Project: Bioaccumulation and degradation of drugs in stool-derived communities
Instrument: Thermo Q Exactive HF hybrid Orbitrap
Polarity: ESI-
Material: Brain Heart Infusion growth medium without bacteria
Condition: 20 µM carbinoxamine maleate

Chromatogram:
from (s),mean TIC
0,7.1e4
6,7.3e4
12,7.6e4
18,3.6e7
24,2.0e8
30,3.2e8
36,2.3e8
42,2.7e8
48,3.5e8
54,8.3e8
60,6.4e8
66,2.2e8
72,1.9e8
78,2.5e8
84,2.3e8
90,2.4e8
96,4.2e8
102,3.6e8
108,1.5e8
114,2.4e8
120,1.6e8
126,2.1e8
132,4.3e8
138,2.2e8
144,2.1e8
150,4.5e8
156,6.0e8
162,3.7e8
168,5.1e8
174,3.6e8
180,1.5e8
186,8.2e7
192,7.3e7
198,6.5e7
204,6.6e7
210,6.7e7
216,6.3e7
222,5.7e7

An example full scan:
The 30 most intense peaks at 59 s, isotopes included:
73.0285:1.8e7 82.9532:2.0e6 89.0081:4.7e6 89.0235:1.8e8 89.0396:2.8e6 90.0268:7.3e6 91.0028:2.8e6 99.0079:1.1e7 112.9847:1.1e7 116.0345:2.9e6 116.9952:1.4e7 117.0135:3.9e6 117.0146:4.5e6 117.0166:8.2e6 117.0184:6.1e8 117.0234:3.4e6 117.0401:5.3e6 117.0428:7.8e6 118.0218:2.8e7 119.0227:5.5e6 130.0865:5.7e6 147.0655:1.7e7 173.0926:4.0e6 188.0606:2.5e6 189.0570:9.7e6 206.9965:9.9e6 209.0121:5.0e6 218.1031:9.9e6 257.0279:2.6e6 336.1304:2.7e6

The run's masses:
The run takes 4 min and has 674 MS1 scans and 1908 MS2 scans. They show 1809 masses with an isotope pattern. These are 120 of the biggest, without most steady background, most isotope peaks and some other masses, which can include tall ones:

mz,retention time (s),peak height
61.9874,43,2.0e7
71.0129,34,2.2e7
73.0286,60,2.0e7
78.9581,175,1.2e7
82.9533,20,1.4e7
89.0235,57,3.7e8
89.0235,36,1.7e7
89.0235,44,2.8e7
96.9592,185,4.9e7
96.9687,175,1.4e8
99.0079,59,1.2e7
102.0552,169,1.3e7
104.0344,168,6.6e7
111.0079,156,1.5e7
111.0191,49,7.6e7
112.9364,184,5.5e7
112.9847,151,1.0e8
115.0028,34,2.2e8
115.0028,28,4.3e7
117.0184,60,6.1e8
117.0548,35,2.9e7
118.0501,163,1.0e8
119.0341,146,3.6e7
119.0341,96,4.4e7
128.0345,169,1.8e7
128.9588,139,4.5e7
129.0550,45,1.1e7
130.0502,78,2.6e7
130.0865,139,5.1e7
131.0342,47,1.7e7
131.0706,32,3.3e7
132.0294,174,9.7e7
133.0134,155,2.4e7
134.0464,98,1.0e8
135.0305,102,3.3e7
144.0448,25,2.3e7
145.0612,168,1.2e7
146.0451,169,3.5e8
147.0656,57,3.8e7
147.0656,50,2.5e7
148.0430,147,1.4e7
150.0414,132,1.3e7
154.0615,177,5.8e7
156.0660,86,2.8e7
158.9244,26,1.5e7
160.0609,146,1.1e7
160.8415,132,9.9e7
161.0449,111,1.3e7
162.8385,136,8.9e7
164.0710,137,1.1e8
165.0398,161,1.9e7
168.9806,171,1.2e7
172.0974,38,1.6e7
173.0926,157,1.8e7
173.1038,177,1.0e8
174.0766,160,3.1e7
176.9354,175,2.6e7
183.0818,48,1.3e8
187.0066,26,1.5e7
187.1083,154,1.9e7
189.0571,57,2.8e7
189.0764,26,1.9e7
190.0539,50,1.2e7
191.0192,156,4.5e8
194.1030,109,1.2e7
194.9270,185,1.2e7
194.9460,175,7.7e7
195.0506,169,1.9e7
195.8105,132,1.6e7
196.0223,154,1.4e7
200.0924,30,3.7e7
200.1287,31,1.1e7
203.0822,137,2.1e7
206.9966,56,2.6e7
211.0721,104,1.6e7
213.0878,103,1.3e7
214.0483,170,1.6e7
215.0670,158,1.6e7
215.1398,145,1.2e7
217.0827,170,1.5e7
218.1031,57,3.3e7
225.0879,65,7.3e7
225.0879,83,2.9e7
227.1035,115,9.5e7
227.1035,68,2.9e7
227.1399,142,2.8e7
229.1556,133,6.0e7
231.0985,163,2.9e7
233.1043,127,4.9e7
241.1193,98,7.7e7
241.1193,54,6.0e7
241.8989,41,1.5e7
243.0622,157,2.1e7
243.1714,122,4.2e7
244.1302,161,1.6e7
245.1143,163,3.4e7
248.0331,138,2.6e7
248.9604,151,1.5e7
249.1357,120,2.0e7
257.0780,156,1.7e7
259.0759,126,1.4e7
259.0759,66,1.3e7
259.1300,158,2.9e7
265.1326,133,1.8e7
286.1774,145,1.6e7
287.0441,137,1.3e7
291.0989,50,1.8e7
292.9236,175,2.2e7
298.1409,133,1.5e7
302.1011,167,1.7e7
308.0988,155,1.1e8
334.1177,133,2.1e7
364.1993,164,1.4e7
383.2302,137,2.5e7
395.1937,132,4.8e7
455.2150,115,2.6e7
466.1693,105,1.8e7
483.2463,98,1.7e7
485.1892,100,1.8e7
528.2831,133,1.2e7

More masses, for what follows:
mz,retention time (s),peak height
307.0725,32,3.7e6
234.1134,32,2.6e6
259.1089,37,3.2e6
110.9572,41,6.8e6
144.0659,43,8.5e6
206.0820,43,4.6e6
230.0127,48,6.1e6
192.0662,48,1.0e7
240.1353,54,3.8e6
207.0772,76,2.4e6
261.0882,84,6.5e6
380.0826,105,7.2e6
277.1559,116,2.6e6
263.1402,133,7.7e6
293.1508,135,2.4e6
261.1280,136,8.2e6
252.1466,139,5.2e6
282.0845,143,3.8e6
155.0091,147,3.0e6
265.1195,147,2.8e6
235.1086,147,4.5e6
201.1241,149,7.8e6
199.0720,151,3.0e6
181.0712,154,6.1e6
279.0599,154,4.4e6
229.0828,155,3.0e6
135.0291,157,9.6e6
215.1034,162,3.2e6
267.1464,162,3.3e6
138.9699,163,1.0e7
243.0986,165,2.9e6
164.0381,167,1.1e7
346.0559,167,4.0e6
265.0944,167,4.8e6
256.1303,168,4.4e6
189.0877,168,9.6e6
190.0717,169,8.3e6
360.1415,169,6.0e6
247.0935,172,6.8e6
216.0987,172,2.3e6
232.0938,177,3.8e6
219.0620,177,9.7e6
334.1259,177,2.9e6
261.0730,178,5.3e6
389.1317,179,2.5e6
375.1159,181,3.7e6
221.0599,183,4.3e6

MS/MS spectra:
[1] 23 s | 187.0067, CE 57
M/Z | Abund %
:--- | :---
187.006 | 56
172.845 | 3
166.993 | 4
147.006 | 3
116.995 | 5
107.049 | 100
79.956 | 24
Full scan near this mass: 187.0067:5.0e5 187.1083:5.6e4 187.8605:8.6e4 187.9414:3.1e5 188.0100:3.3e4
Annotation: Tentatively p-Cresol sulfate, Cc1ccc(OS(=O)(=O)O)cc1 or a related isomer (C7H8O4S, [M-H]-). Class: Organic sulfuric acids and derivatives. This scan alone may not settle the call.
Peak formulas, by exact mass:
107.049 C7H7O- (SO3 lost)
187.006 precursor
Candidates for C7H8O4S [M-H]-, with the chance of each:
p-Cresol sulfate, Cc1ccc(OS(=O)(=O)O)cc1, p=43%
(3-methylphenyl) hydrogen sulfate, Cc1cccc(OS(=O)(=O)O)c1, p=6%
o-cresol sulfate, Cc1ccccc1OS(=O)(=O)O, p=6%
none of these, p=45%

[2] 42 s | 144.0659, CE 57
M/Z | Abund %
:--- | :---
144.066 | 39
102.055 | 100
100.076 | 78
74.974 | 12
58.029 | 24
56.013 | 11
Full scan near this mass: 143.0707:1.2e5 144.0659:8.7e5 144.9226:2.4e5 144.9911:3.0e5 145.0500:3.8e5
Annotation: Likely 4-acetamidobutanoate, CC(=O)NCCCC(=O)O (C6H11NO3, [M-H]-). Class: Carboxylic acids and derivatives.
Peak formulas, by exact mass:
56.013 C2H2NO- (C4H8O2 lost)
58.029 C2H4NO- (C4H6O2 lost)
100.076 C5H10NO- (CO2 lost)
102.055 C4H8NO2- (C2H2O lost)
144.066 precursor
Candidates for C6H11NO3 [M-H]-, with the chance of each:
4-acetamidobutanoate, CC(=O)NCCCC(=O)O, p=87%
none of these, p=13%

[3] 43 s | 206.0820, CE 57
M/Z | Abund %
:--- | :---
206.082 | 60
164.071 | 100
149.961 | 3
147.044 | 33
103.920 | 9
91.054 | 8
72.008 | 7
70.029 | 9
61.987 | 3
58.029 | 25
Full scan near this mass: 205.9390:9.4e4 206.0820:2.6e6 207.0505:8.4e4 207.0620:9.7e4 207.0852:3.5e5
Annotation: N-acetylphenylalanine, C11H13NO3, [M-H]-, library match (level 2). SMILES CC(=O)NC(Cc1ccccc1)C(=O)O. Class: Organic acids and derivatives / Carboxylic acids and derivatives.
Peak formulas, by exact mass:
58.029 C2H4NO-
70.029 C3H4NO-
72.008 C2H2NO2-
91.054 C7H7- from *Cc1ccccc1
147.044 C9H7O2- from *C(Cc1ccccc1)C(=O)O
164.071 C9H10NO2- (C2H2O lost)
206.082 precursor

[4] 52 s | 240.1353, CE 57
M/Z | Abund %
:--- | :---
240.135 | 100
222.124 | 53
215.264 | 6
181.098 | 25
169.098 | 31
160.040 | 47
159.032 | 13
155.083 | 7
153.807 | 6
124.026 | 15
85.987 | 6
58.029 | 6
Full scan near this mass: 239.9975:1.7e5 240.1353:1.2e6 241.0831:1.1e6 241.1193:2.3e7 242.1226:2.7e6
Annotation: Tentatively CC(C)CC1NC(=O)C(CCC(N)=O)NC1=O or a related isomer (C11H19N3O3, [M-H]-). Class: Carboxylic acids and derivatives.
Peak formulas, by exact mass:
58.029 C2H4NO-
85.987 C2NO3-
155.083 C7H11N2O2- (C4H7NO lost)
169.098 C8H13N2O2- (C3H5NO lost)
181.098 C9H13N2O2- (C2H5NO lost)
222.124 C11H16N3O2- (H2O lost)
240.135 precursor

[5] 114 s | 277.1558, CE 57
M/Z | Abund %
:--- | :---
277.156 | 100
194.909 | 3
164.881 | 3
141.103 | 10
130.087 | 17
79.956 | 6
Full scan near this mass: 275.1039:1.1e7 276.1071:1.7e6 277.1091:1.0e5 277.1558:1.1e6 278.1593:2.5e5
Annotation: Tentatively H-Phe-Leu-OH, CC(C)CC(NC(=O)C(N)Cc1ccccc1)C(=O)O or a related isomer (C15H22N2O3, [M-H]-). Class: Carboxylic acids and derivatives.
Peak formulas, by exact mass:
130.087 C6H12NO2-
141.103 C7H13N2O-
277.156 precursor
Candidates for C15H22N2O3 [M-H]-, with the chance of each:
H-Phe-Leu-OH, CC(C)CC(NC(=O)C(N)Cc1ccccc1)C(=O)O, p=15%
Phenylalanylisoleucine, CCC(C)C(NC(=O)C(N)Cc1ccccc1)C(=O)O, p=13%
none of these, p=72%

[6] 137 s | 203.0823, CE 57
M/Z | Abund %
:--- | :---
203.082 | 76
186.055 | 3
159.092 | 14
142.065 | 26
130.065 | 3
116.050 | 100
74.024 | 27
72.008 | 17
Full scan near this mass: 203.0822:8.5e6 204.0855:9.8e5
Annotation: Putatively Tryptophan (C11H12N2O2, [M-H]-): c12ccccc1[nH]cc2CC(N)C(=O)O. Belongs to Organoheterocyclic compounds > Indoles and derivatives.
Peak formulas, by exact mass:
72.008 C2H2NO2-
74.024 C2H4NO2- glycinate
116.050 C8H6N- from *c1c[nH]c2ccccc12
130.065 C9H8N- from *Cc1c[nH]c2ccccc12
142.065 C10H8N- (CH3NO2 lost)
159.092 C10H11N2- (CO2 lost)
186.055 C11H8NO2- (NH3 lost)
203.082 precursor

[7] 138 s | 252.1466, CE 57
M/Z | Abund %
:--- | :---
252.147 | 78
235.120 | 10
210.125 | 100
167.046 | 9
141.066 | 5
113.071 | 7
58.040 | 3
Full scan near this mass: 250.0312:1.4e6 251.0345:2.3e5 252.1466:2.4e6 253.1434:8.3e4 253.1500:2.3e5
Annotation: Tentatively Verpacamide A, NC(N)=NCCCC1NC(=O)C2CCCN2C1=O or a related isomer (C11H19N5O2, [M-H]-). Class: Carboxylic acids and derivatives.
Peak formulas, by exact mass:
113.071 C5H9N2O-
141.066 C6H9N2O2-
210.125 C10H16N3O2- (CH2N2 lost)
235.120 C11H15N4O2- (NH3 lost)
252.147 precursor

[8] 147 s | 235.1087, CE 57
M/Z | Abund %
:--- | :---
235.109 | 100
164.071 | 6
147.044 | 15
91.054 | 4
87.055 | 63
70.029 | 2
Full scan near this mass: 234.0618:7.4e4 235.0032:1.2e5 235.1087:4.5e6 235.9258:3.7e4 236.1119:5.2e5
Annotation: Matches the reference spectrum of Ala-phe. Formula C12H16N2O3, ion [M-H]-, structure CC(N)C(=O)NC(Cc1ccccc1)C(=O)O. A positional isomer or stereoisomer could give the same spectrum. Compound class: Organic acids and derivatives / Carboxylic acids and derivatives.
Peak formulas, by exact mass:
70.029 C3H4NO-
87.055 C3H7N2O-
91.054 C7H7- from *Cc1ccccc1
147.044 C9H7O2- from *C(Cc1ccccc1)C(=O)O
164.071 C9H10NO2- from *NC(Cc1ccccc1)C(=O)O
235.109 precursor

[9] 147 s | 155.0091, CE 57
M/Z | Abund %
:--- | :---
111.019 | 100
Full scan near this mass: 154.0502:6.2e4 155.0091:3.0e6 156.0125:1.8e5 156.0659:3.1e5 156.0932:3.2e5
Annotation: Tentatively Orotic acid, O=C(O)c1cc(O)nc(O)n1 (C5H4N2O4, [M-H]-). Class: Diazines.
Peak formulas, by exact mass:
111.019 C4H3N2O2- (CO2 lost)
Candidates for C5H4N2O4 [M-H]-, with the chance of each:
Orotic acid, O=C(O)c1cc(O)nc(O)n1, p=56%
none of these, p=44%

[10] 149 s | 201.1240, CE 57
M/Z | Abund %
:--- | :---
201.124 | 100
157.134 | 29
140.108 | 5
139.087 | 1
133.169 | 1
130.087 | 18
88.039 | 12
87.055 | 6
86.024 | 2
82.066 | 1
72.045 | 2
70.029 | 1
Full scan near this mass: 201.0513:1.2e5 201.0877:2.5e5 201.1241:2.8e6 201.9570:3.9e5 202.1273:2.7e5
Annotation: Neutral formula C9H18N2O3 ([M-H]-); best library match Ala-Leu, SMILES O=C(NC(CC(C)C)C(=O)O)C(C)N. The spectrum does not separate it from Ala-Ile (CCC(C)C(NC(=O)C(C)N)C(=O)O). Belongs to Carboxylic acids and derivatives.
Peak formulas, by exact mass:
70.029 C3H4NO-
87.055 C3H7N2O-
130.087 C6H12NO2- (C3H5NO lost)
140.108 C8H14NO- (CH3NO2 lost)
157.134 C8H17N2O- (CO2 lost)
201.124 precursor

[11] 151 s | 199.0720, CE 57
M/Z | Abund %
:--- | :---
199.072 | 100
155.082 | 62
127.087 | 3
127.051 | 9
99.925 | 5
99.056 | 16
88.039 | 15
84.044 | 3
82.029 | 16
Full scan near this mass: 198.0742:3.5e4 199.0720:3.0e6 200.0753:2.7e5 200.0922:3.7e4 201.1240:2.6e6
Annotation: Likely 2-[[(2S)-5-oxopyrrolidine-2-carbonyl]amino]propanoic acid, CC(NC(=O)C1CCC(=O)N1)C(=O)O or a close isomer (C8H12N2O4, [M-H]-). Class: Carboxylic acids and derivatives.
Peak formulas, by exact mass:
82.029 C4H4NO-
84.044 C4H6NO-
88.039 C3H6NO2-
99.056 C4H7N2O-
127.051 C5H7N2O2- (C3H4O2 lost)
127.087 C6H11N2O- (C2O3 lost)
155.082 C7H11N2O2- (CO2 lost)
199.072 precursor

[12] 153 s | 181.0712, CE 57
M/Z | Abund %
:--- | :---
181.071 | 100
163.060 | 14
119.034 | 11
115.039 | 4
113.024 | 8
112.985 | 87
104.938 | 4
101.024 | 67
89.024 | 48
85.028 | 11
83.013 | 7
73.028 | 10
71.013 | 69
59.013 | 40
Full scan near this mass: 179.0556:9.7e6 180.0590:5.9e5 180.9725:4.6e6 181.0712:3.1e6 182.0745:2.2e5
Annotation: Likely Mannitol, OCC(O)C(O)C(O)C(O)CO or a close isomer (C6H14O6, [M-H]-). Class: Organooxygen compounds. The spectrum may be mixed.
Peak formulas, by exact mass:
59.013 C2H3O2-
71.013 C3H3O2-
73.028 C3H5O2-
83.013 C4H3O2-
85.028 C4H5O2-
89.024 C3H5O3- (C3H8O3 lost)
101.024 C4H5O3-
113.024 C5H5O3-
115.039 C5H7O3-
119.034 C4H7O4- (C2H6O2 lost)
163.060 C6H11O5- (H2O lost)
181.071 precursor

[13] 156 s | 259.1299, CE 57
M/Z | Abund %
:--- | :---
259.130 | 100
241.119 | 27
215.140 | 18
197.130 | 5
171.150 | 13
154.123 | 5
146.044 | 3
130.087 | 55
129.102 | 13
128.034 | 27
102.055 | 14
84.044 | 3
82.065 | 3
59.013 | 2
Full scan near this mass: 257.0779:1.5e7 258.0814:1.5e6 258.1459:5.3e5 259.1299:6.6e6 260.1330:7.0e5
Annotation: Tentatively Leu-Glu, CC(C)CC(N)C(=O)NC(CCC(=O)O)C(=O)O or a related isomer (C11H20N2O5, [M-H]-). Class: Carboxylic acids and derivatives.
Peak formulas, by exact mass:
82.065 C5H8N-
84.044 C4H6NO-
102.055 C4H8NO2-
128.034 C5H6NO3-
129.102 C6H13N2O-
130.087 C6H12NO2-
146.044 C5H8NO4-
154.123 C9H16NO-
171.150 C9H19N2O- (C2O4 lost)
197.130 C10H17N2O2- (CH2O3 lost)
215.140 C10H19N2O3- (CO2 lost)
241.119 C11H17N2O4- (H2O lost)
259.130 precursor
Candidates for C11H20N2O5 [M-H]-, with the chance of each:
Leu-Glu, CC(C)CC(N)C(=O)NC(CCC(=O)O)C(=O)O, p=10%
Isoleucylglutamate, CCC(C)C(N)C(=O)NC(CCC(=O)O)C(=O)O, p=7%
none of these, p=83%

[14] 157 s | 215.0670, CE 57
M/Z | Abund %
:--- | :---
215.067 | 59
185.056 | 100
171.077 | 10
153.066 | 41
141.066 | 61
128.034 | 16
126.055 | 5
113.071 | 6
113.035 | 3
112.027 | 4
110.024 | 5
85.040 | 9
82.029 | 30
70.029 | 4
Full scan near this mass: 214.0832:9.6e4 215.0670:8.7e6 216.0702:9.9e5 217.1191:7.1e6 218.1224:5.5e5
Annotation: Likely O=C1CCC(C(=O)NC(CO)C(=O)O)N1 or a close isomer (C8H12N2O5, [M-H]-). Class: Carboxylic acids and derivatives.
Peak formulas, by exact mass:
82.029 C4H4NO-
85.040 C3H5N2O-
110.024 C5H4NO2-
113.071 C5H9N2O-
126.055 C6H8NO2- (C2H3NO3 lost)
128.034 C5H6NO3- (C3H5NO2 lost)
141.066 C6H9N2O2- (C2H2O3 lost)
153.066 C7H9N2O2- (CH2O3 lost)
171.077 C7H11N2O3- (CO2 lost)
185.056 C7H9N2O4- (CH2O lost)
215.067 precursor

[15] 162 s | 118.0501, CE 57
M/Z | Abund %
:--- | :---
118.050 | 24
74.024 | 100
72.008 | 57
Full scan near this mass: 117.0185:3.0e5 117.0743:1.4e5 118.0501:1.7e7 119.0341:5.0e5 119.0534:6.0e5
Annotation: Best structure, with high confidence: threonine, CC(O)C(N)C(=O)O (C4H9NO3, [M-H]-). Class: Carboxylic acids and derivatives.
Peak formulas, by exact mass:
72.008 C2H2NO2- (C2H6O lost)
74.024 C2H4NO2- glycinate
118.050 precursor
Candidates for C4H9NO3 [M-H]-, with the chance of each:
threonine, CC(O)C(N)C(=O)O, p=93%
none of these, p=7%

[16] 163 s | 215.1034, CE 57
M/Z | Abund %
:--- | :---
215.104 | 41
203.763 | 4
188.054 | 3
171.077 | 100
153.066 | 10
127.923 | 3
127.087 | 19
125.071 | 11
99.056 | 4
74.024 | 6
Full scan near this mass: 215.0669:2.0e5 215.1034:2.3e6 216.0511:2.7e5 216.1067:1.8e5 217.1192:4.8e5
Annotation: Likely prolylthreonine, CC(O)C(NC(=O)C1CCCN1)C(=O)O or a close isomer (C9H16N2O4, [M-H]-). Class: Carboxylic acids and derivatives.
Peak formulas, by exact mass:
74.024 C2H4NO2-
125.071 C6H9N2O- (C3H6O3 lost)
127.087 C6H11N2O- (C3H4O3 lost)
153.066 C7H9N2O2- (C2H6O2 lost)
171.077 C7H11N2O3- (C2H4O lost)
215.104 precursor

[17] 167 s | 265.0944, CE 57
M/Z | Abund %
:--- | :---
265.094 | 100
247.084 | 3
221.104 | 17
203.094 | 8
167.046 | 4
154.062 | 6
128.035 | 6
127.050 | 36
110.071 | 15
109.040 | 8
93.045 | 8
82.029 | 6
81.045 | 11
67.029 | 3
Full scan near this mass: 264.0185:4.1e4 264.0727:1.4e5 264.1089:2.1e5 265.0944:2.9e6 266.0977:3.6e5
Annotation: Likely O=C1CCC(C(=O)NC(Cc2cnc[nH]2)C(=O)O)N1 or a close isomer (C11H14N4O4, [M-H]-). Class: Carboxylic acids and derivatives.
Peak formulas, by exact mass:
67.029 C3H3N2-
81.045 C4H5N2-
82.029 C4H4NO-
93.045 C5H5N2-
109.040 C5H5N2O-
110.071 C5H8N3-
127.050 C5H7N2O2-
128.035 C5H6NO3-
154.062 C6H8N3O2-
167.046 C7H7N2O3- (C4H6N2O lost)
221.104 C10H13N4O2- (CO2 lost)
247.084 C11H11N4O3- (H2O lost)
265.094 precursor

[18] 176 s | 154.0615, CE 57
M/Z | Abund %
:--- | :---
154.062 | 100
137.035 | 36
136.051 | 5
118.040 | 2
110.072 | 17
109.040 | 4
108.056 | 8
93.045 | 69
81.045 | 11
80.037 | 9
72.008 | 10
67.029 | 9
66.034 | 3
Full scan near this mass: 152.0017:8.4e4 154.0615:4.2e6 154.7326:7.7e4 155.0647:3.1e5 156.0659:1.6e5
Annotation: [M-H]- of histidine (C6H9N3O2); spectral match. NC(Cc1cnc[nH]1)C(=O)O. Class: Organic acids and derivatives / Carboxylic acids and derivatives.
Peak formulas, by exact mass:
66.034 C4H4N- (C2H4N2O2 lost)
67.029 C3H3N2- (C3H5NO2 lost)
72.008 C2H2NO2- (C4H6N2 lost)
81.045 C4H5N2- from *Cc1cnc[nH]1
93.045 C5H5N2- (CH3NO2 lost)
108.056 C5H6N3- (CH2O2 lost)
109.040 C5H5N2O- (CH3NO lost)
110.072 C5H8N3- (CO2 lost)
118.040 C6H4N3- (2 H2O lost)
136.051 C6H6N3O- (H2O lost)
137.035 C6H5N2O2- (NH3 lost)
154.062 precursor

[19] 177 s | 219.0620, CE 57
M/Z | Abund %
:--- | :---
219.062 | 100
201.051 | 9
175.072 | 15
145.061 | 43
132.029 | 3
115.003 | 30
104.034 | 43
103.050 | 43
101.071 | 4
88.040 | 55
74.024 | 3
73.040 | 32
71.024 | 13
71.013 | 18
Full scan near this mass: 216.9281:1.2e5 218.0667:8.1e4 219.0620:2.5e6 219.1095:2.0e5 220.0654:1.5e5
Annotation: Tentatively H-ser-asp-oh, NC(CO)C(=O)NC(CC(=O)O)C(=O)O or a related isomer (C7H12N2O6, [M-H]-). Class: Carboxylic acids and derivatives.
Peak formulas, by exact mass:
71.013 C3H3O2-
71.024 C2H3N2O-
73.040 C2H5N2O-
74.024 C2H4NO2-
88.040 C3H6NO2-
101.071 C4H9N2O-
103.050 C3H7N2O2-
104.034 C3H6NO3-
115.003 C4H3O4-
132.029 C4H6NO4- (C3H5NO2 lost)
145.061 C5H9N2O3- (C2H2O3 lost)
175.072 C6H11N2O4- (CO2 lost)
201.051 C7H9N2O5- (H2O lost)
219.062 precursor

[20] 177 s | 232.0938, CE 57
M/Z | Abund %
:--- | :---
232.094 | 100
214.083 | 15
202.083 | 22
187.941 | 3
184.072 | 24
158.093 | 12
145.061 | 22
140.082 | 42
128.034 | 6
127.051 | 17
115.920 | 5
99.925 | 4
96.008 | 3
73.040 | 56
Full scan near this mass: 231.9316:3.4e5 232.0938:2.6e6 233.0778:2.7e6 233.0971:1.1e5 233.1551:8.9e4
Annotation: Tentatively Ser-Gln, NC(=O)CCC(NC(=O)C(N)CO)C(=O)O or a related isomer (C8H15N3O5, [M-H]-). Class: Carboxylic acids and derivatives.
Peak formulas, by exact mass:
73.040 C2H5N2O-
96.008 C4H2NO2-
127.051 C5H7N2O2-
128.034 C5H6NO3-
140.082 C6H10N3O- (C2H4O4 lost)
145.061 C5H9N2O3- (C3H5NO2 lost)
158.093 C6H12N3O2- (C2H2O3 lost)
184.072 C7H10N3O3- (CH4O2 lost)
202.083 C7H12N3O4- (CH2O lost)
214.083 C8H12N3O4- (H2O lost)
232.094 precursor

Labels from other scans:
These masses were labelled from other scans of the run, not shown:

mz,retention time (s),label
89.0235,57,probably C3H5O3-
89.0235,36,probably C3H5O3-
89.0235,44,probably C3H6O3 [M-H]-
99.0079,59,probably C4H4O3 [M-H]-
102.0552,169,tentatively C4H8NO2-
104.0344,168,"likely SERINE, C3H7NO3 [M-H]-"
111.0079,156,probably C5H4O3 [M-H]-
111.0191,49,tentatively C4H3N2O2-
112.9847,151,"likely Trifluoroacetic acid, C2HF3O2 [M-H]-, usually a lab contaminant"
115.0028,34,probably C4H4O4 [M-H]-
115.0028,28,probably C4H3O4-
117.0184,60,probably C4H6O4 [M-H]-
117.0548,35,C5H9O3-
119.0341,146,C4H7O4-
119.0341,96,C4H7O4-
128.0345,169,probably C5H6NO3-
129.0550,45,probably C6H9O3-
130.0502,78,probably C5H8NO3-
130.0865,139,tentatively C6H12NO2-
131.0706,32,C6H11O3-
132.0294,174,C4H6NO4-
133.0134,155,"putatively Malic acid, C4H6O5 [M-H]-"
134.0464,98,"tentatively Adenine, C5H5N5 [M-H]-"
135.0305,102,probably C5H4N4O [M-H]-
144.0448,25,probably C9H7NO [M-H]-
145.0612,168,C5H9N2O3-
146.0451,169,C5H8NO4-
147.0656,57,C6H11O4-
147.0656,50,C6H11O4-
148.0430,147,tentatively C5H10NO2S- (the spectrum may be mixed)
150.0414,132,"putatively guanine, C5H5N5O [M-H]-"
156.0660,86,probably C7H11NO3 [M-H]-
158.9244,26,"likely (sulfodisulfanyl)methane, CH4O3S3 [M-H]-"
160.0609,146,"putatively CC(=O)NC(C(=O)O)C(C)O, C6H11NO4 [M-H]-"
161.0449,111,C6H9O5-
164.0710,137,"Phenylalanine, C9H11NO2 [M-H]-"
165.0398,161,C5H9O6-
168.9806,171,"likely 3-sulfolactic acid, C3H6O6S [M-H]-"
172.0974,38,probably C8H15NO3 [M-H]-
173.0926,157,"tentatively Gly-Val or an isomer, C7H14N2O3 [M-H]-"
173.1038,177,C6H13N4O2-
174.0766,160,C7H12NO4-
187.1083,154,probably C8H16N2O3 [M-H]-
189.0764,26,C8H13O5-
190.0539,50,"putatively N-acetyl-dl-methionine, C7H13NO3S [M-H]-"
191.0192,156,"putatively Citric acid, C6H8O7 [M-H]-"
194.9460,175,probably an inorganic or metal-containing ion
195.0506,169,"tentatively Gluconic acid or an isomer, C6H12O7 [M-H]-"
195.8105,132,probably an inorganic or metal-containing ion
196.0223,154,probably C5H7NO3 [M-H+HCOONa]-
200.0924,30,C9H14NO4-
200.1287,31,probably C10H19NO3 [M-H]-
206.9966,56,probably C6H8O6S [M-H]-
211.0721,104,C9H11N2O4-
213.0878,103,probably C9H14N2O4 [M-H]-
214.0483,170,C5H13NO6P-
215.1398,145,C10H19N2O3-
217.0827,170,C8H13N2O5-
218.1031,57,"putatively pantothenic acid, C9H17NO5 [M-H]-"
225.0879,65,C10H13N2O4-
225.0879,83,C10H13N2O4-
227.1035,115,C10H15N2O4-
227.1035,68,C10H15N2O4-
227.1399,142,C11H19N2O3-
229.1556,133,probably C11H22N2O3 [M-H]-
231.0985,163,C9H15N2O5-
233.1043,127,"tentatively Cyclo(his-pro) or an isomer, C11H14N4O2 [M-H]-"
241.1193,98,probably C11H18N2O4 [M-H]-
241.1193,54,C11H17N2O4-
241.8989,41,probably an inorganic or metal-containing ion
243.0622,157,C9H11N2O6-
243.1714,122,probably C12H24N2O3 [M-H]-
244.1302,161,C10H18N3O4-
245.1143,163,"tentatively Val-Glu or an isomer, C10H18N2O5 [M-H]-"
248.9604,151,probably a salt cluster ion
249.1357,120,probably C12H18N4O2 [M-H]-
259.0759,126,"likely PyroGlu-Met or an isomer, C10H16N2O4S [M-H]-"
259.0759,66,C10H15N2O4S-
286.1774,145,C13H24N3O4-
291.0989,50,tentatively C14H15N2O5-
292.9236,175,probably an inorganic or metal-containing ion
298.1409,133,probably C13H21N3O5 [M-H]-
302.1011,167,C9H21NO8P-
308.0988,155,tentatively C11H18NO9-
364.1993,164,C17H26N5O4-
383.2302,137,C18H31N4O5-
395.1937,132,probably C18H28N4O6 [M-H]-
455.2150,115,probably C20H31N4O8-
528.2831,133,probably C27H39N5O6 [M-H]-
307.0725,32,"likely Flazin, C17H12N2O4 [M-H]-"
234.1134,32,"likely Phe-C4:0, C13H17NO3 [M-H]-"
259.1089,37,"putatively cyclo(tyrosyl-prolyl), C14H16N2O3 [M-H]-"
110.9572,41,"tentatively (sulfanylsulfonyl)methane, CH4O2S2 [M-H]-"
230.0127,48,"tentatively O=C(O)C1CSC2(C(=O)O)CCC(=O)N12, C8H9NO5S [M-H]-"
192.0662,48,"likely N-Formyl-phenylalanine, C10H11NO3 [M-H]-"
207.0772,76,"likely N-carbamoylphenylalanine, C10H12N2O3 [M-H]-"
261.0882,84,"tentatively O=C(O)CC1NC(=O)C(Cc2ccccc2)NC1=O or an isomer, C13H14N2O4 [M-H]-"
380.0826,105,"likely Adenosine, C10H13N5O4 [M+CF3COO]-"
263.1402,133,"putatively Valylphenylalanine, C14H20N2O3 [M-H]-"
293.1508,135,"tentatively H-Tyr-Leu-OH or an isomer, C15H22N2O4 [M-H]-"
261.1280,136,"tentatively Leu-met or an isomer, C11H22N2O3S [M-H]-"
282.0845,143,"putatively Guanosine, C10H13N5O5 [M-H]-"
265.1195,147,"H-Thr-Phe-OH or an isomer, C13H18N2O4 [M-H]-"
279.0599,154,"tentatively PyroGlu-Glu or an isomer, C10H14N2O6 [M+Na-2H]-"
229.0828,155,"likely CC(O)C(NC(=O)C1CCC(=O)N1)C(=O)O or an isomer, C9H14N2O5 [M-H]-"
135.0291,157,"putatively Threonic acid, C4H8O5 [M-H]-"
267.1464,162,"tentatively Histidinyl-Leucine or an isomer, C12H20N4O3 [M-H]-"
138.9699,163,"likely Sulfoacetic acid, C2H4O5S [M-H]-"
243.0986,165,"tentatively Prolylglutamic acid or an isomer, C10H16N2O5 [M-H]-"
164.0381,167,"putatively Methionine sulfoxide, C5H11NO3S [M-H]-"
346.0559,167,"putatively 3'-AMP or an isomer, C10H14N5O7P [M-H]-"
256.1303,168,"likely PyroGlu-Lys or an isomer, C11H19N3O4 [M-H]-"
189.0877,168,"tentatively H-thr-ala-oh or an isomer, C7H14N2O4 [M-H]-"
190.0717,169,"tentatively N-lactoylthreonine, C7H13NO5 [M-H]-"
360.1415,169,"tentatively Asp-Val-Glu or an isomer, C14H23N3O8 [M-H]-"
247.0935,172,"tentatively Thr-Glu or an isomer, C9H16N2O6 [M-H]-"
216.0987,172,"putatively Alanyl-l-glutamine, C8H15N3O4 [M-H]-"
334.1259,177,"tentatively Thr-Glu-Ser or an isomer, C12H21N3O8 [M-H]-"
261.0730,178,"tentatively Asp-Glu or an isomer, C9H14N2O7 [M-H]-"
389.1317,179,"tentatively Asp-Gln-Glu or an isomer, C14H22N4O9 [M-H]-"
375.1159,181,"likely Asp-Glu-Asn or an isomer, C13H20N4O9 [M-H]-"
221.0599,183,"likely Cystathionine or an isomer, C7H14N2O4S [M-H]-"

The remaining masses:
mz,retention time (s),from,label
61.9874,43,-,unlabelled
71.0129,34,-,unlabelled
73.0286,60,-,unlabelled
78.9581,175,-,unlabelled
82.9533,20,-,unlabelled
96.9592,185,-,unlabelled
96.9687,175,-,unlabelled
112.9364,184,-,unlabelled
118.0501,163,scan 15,"threonine, C4H9NO3 [M-H]-"
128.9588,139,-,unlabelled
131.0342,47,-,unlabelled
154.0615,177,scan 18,"putatively histidine, C6H9N3O2 [M-H]-"
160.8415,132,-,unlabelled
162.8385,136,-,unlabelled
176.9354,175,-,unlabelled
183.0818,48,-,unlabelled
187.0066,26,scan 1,"tentatively p-Cresol sulfate or an isomer, C7H8O4S [M-H]-"
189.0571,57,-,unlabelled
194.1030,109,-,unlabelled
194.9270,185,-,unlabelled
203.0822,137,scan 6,"putatively Tryptophan, C11H12N2O2 [M-H]-"
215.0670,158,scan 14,"likely O=C1CCC(C(=O)NC(CO)C(=O)O)N1 or an isomer, C8H12N2O5 [M-H]-"
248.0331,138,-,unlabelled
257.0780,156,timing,probably [M-H]- of the molecule that gives 279.0599 (tentatively PyroGlu-Glu or an isomer)
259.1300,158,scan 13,"tentatively Leu-Glu or an isomer, C11H20N2O5 [M-H]-"
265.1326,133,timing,probably [M+Cl]- of the molecule that gives 229.1556 (C11H22N2O3)
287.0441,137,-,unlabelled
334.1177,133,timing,probably [M+Cl]- of the molecule that gives 298.1409 (C13H21N3O5)
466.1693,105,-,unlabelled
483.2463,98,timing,probably [2M-H]- of the molecule that gives 241.1193 (C11H18N2O4)
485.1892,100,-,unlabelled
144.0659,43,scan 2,"likely 4-acetamidobutanoate, C6H11NO3 [M-H]-"
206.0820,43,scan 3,"putatively N-acetylphenylalanine, C11H13NO3 [M-H]-"
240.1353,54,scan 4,"tentatively CC(C)CC1NC(=O)C(CCC(N)=O)NC1=O or an isomer, C11H19N3O3 [M-H]-"
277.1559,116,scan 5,"tentatively H-Phe-Leu-OH or an isomer, C15H22N2O3 [M-H]-"
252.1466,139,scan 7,"tentatively Verpacamide A or an isomer, C11H19N5O2 [M-H]-"
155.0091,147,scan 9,"tentatively Orotic acid, C5H4N2O4 [M-H]-"
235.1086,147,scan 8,"putatively Ala-phe, C12H16N2O3 [M-H]-"
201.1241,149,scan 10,"putatively Ala-Leu or an isomer, C9H18N2O3 [M-H]-"
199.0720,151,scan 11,"likely 2-[[(2S)-5-oxopyrrolidine-2-carbonyl]amino]propanoic acid or an isomer, C8H12N2O4 [M-H]-"
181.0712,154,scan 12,"likely Mannitol or an isomer, C6H14O6 [M-H]- (the spectrum may be mixed)"
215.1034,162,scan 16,"likely prolylthreonine or an isomer, C9H16N2O4 [M-H]-"
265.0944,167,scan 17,"likely O=C1CCC(C(=O)NC(Cc2cnc[nH]2)C(=O)O)N1 or an isomer, C11H14N4O4 [M-H]-"
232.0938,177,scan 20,"tentatively Ser-Gln or an isomer, C8H15N3O5 [M-H]-"
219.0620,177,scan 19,"tentatively H-ser-asp-oh or an isomer, C7H12N2O6 [M-H]-"

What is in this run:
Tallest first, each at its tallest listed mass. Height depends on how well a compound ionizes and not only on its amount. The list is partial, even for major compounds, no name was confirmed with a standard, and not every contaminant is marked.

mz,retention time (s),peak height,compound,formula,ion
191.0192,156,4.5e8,putatively Citric acid,C6H8O7,[M-H]-
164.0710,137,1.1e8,Phenylalanine,C9H11NO2,[M-H]-
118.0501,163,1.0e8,threonine,C4H9NO3,[M-H]-
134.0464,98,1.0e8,tentatively Adenine,C5H5N5,[M-H]-
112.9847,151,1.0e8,"likely Trifluoroacetic acid, usually a lab contaminant",C2HF3O2,[M-H]-
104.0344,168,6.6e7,likely SERINE,C3H7NO3,[M-H]-
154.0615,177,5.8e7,putatively histidine,C6H9N3O2,[M-H]-
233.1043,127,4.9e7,tentatively Cyclo(his-pro) or an isomer,C11H14N4O2,[M-H]-
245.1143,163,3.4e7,tentatively Val-Glu or an isomer,C10H18N2O5,[M-H]-
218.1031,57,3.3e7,putatively pantothenic acid,C9H17NO5,[M-H]-
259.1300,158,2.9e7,tentatively Leu-Glu or an isomer,C11H20N2O5,[M-H]-
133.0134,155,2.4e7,putatively Malic acid,C4H6O5,[M-H]-
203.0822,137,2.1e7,putatively Tryptophan,C11H12N2O2,[M-H]-
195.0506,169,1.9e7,tentatively Gluconic acid or an isomer,C6H12O7,[M-H]-
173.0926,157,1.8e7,tentatively Gly-Val or an isomer,C7H14N2O3,[M-H]-
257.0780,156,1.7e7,tentatively PyroGlu-Glu or an isomer,C10H14N2O6,probably [M-H]-
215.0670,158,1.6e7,likely O=C1CCC(C(=O)NC(CO)C(=O)O)N1 or an isomer,C8H12N2O5,[M-H]-
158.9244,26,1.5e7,likely (sulfodisulfanyl)methane,CH4O3S3,[M-H]-
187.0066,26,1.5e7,tentatively p-Cresol sulfate or an isomer,C7H8O4S,[M-H]-
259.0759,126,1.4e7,likely PyroGlu-Met or an isomer,C10H16N2O4S,[M-H]-
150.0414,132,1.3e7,putatively guanine,C5H5N5O,[M-H]-
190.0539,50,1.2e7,putatively N-acetyl-dl-methionine,C7H13NO3S,[M-H]-
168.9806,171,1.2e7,likely 3-sulfolactic acid,C3H6O6S,[M-H]-
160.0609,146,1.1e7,putatively CC(=O)NC(C(=O)O)C(C)O,C6H11NO4,[M-H]-
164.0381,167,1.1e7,putatively Methionine sulfoxide,C5H11NO3S,[M-H]-
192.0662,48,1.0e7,likely N-Formyl-phenylalanine,C10H11NO3,[M-H]-
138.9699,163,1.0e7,likely Sulfoacetic acid,C2H4O5S,[M-H]-
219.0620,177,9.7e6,tentatively H-ser-asp-oh or an isomer,C7H12N2O6,[M-H]-
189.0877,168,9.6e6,tentatively H-thr-ala-oh or an isomer,C7H14N2O4,[M-H]-
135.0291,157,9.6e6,putatively Threonic acid,C4H8O5,[M-H]-
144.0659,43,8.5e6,likely 4-acetamidobutanoate,C6H11NO3,[M-H]-
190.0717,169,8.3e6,tentatively N-lactoylthreonine,C7H13NO5,[M-H]-
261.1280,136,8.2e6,tentatively Leu-met or an isomer,C11H22N2O3S,[M-H]-
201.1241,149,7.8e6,putatively Ala-Leu or an isomer,C9H18N2O3,[M-H]-
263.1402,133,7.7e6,putatively Valylphenylalanine,C14H20N2O3,[M-H]-
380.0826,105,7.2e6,likely Adenosine,C10H13N5O4,[M+CF3COO]-
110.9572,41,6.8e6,tentatively (sulfanylsulfonyl)methane,CH4O2S2,[M-H]-
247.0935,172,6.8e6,tentatively Thr-Glu or an isomer,C9H16N2O6,[M-H]-
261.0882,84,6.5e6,tentatively O=C(O)CC1NC(=O)C(Cc2ccccc2)NC1=O or an isomer,C13H14N2O4,[M-H]-
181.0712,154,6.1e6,likely Mannitol or an isomer (the spectrum may be mixed),C6H14O6,[M-H]-
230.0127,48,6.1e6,tentatively O=C(O)C1CSC2(C(=O)O)CCC(=O)N12,C8H9NO5S,[M-H]-
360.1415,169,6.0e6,tentatively Asp-Val-Glu or an isomer,C14H23N3O8,[M-H]-
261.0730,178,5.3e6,tentatively Asp-Glu or an isomer,C9H14N2O7,[M-H]-
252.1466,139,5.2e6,tentatively Verpacamide A or an isomer,C11H19N5O2,[M-H]-
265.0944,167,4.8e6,likely O=C1CCC(C(=O)NC(Cc2cnc[nH]2)C(=O)O)N1 or an isomer,C11H14N4O4,[M-H]-
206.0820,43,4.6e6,putatively N-acetylphenylalanine,C11H13NO3,[M-H]-
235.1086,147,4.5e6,putatively Ala-phe,C12H16N2O3,[M-H]-
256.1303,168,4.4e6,likely PyroGlu-Lys or an isomer,C11H19N3O4,[M-H]-
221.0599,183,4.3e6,likely Cystathionine or an isomer,C7H14N2O4S,[M-H]-
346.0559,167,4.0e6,putatively 3'-AMP or an isomer,C10H14N5O7P,[M-H]-
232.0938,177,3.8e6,tentatively Ser-Gln or an isomer,C8H15N3O5,[M-H]-
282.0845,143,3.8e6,putatively Guanosine,C10H13N5O5,[M-H]-
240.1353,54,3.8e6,tentatively CC(C)CC1NC(=O)C(CCC(N)=O)NC1=O or an isomer,C11H19N3O3,[M-H]-
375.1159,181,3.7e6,likely Asp-Glu-Asn or an isomer,C13H20N4O9,[M-H]-
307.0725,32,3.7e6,likely Flazin,C17H12N2O4,[M-H]-
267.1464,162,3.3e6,tentatively Histidinyl-Leucine or an isomer,C12H20N4O3,[M-H]-
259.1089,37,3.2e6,putatively cyclo(tyrosyl-prolyl),C14H16N2O3,[M-H]-
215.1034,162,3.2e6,likely prolylthreonine or an isomer,C9H16N2O4,[M-H]-
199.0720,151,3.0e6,likely 2-[[(2S)-5-oxopyrrolidine-2-carbonyl]amino]propanoic acid or an isomer,C8H12N2O4,[M-H]-
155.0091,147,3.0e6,tentatively Orotic acid,C5H4N2O4,[M-H]-
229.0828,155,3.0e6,likely CC(O)C(NC(=O)C1CCC(=O)N1)C(=O)O or an isomer,C9H14N2O5,[M-H]-
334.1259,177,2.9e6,tentatively Thr-Glu-Ser or an isomer,C12H21N3O8,[M-H]-
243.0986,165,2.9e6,tentatively Prolylglutamic acid or an isomer,C10H16N2O5,[M-H]-
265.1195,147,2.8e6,H-Thr-Phe-OH or an isomer,C13H18N2O4,[M-H]-
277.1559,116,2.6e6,tentatively H-Phe-Leu-OH or an isomer,C15H22N2O3,[M-H]-
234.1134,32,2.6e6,likely Phe-C4:0,C13H17NO3,[M-H]-
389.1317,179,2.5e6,tentatively Asp-Gln-Glu or an isomer,C14H22N4O9,[M-H]-
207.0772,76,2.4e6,likely N-carbamoylphenylalanine,C10H12N2O3,[M-H]-
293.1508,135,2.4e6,tentatively H-Tyr-Leu-OH or an isomer,C15H22N2O4,[M-H]-
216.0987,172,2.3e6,putatively Alanyl-l-glutamine,C8H15N3O4,[M-H]-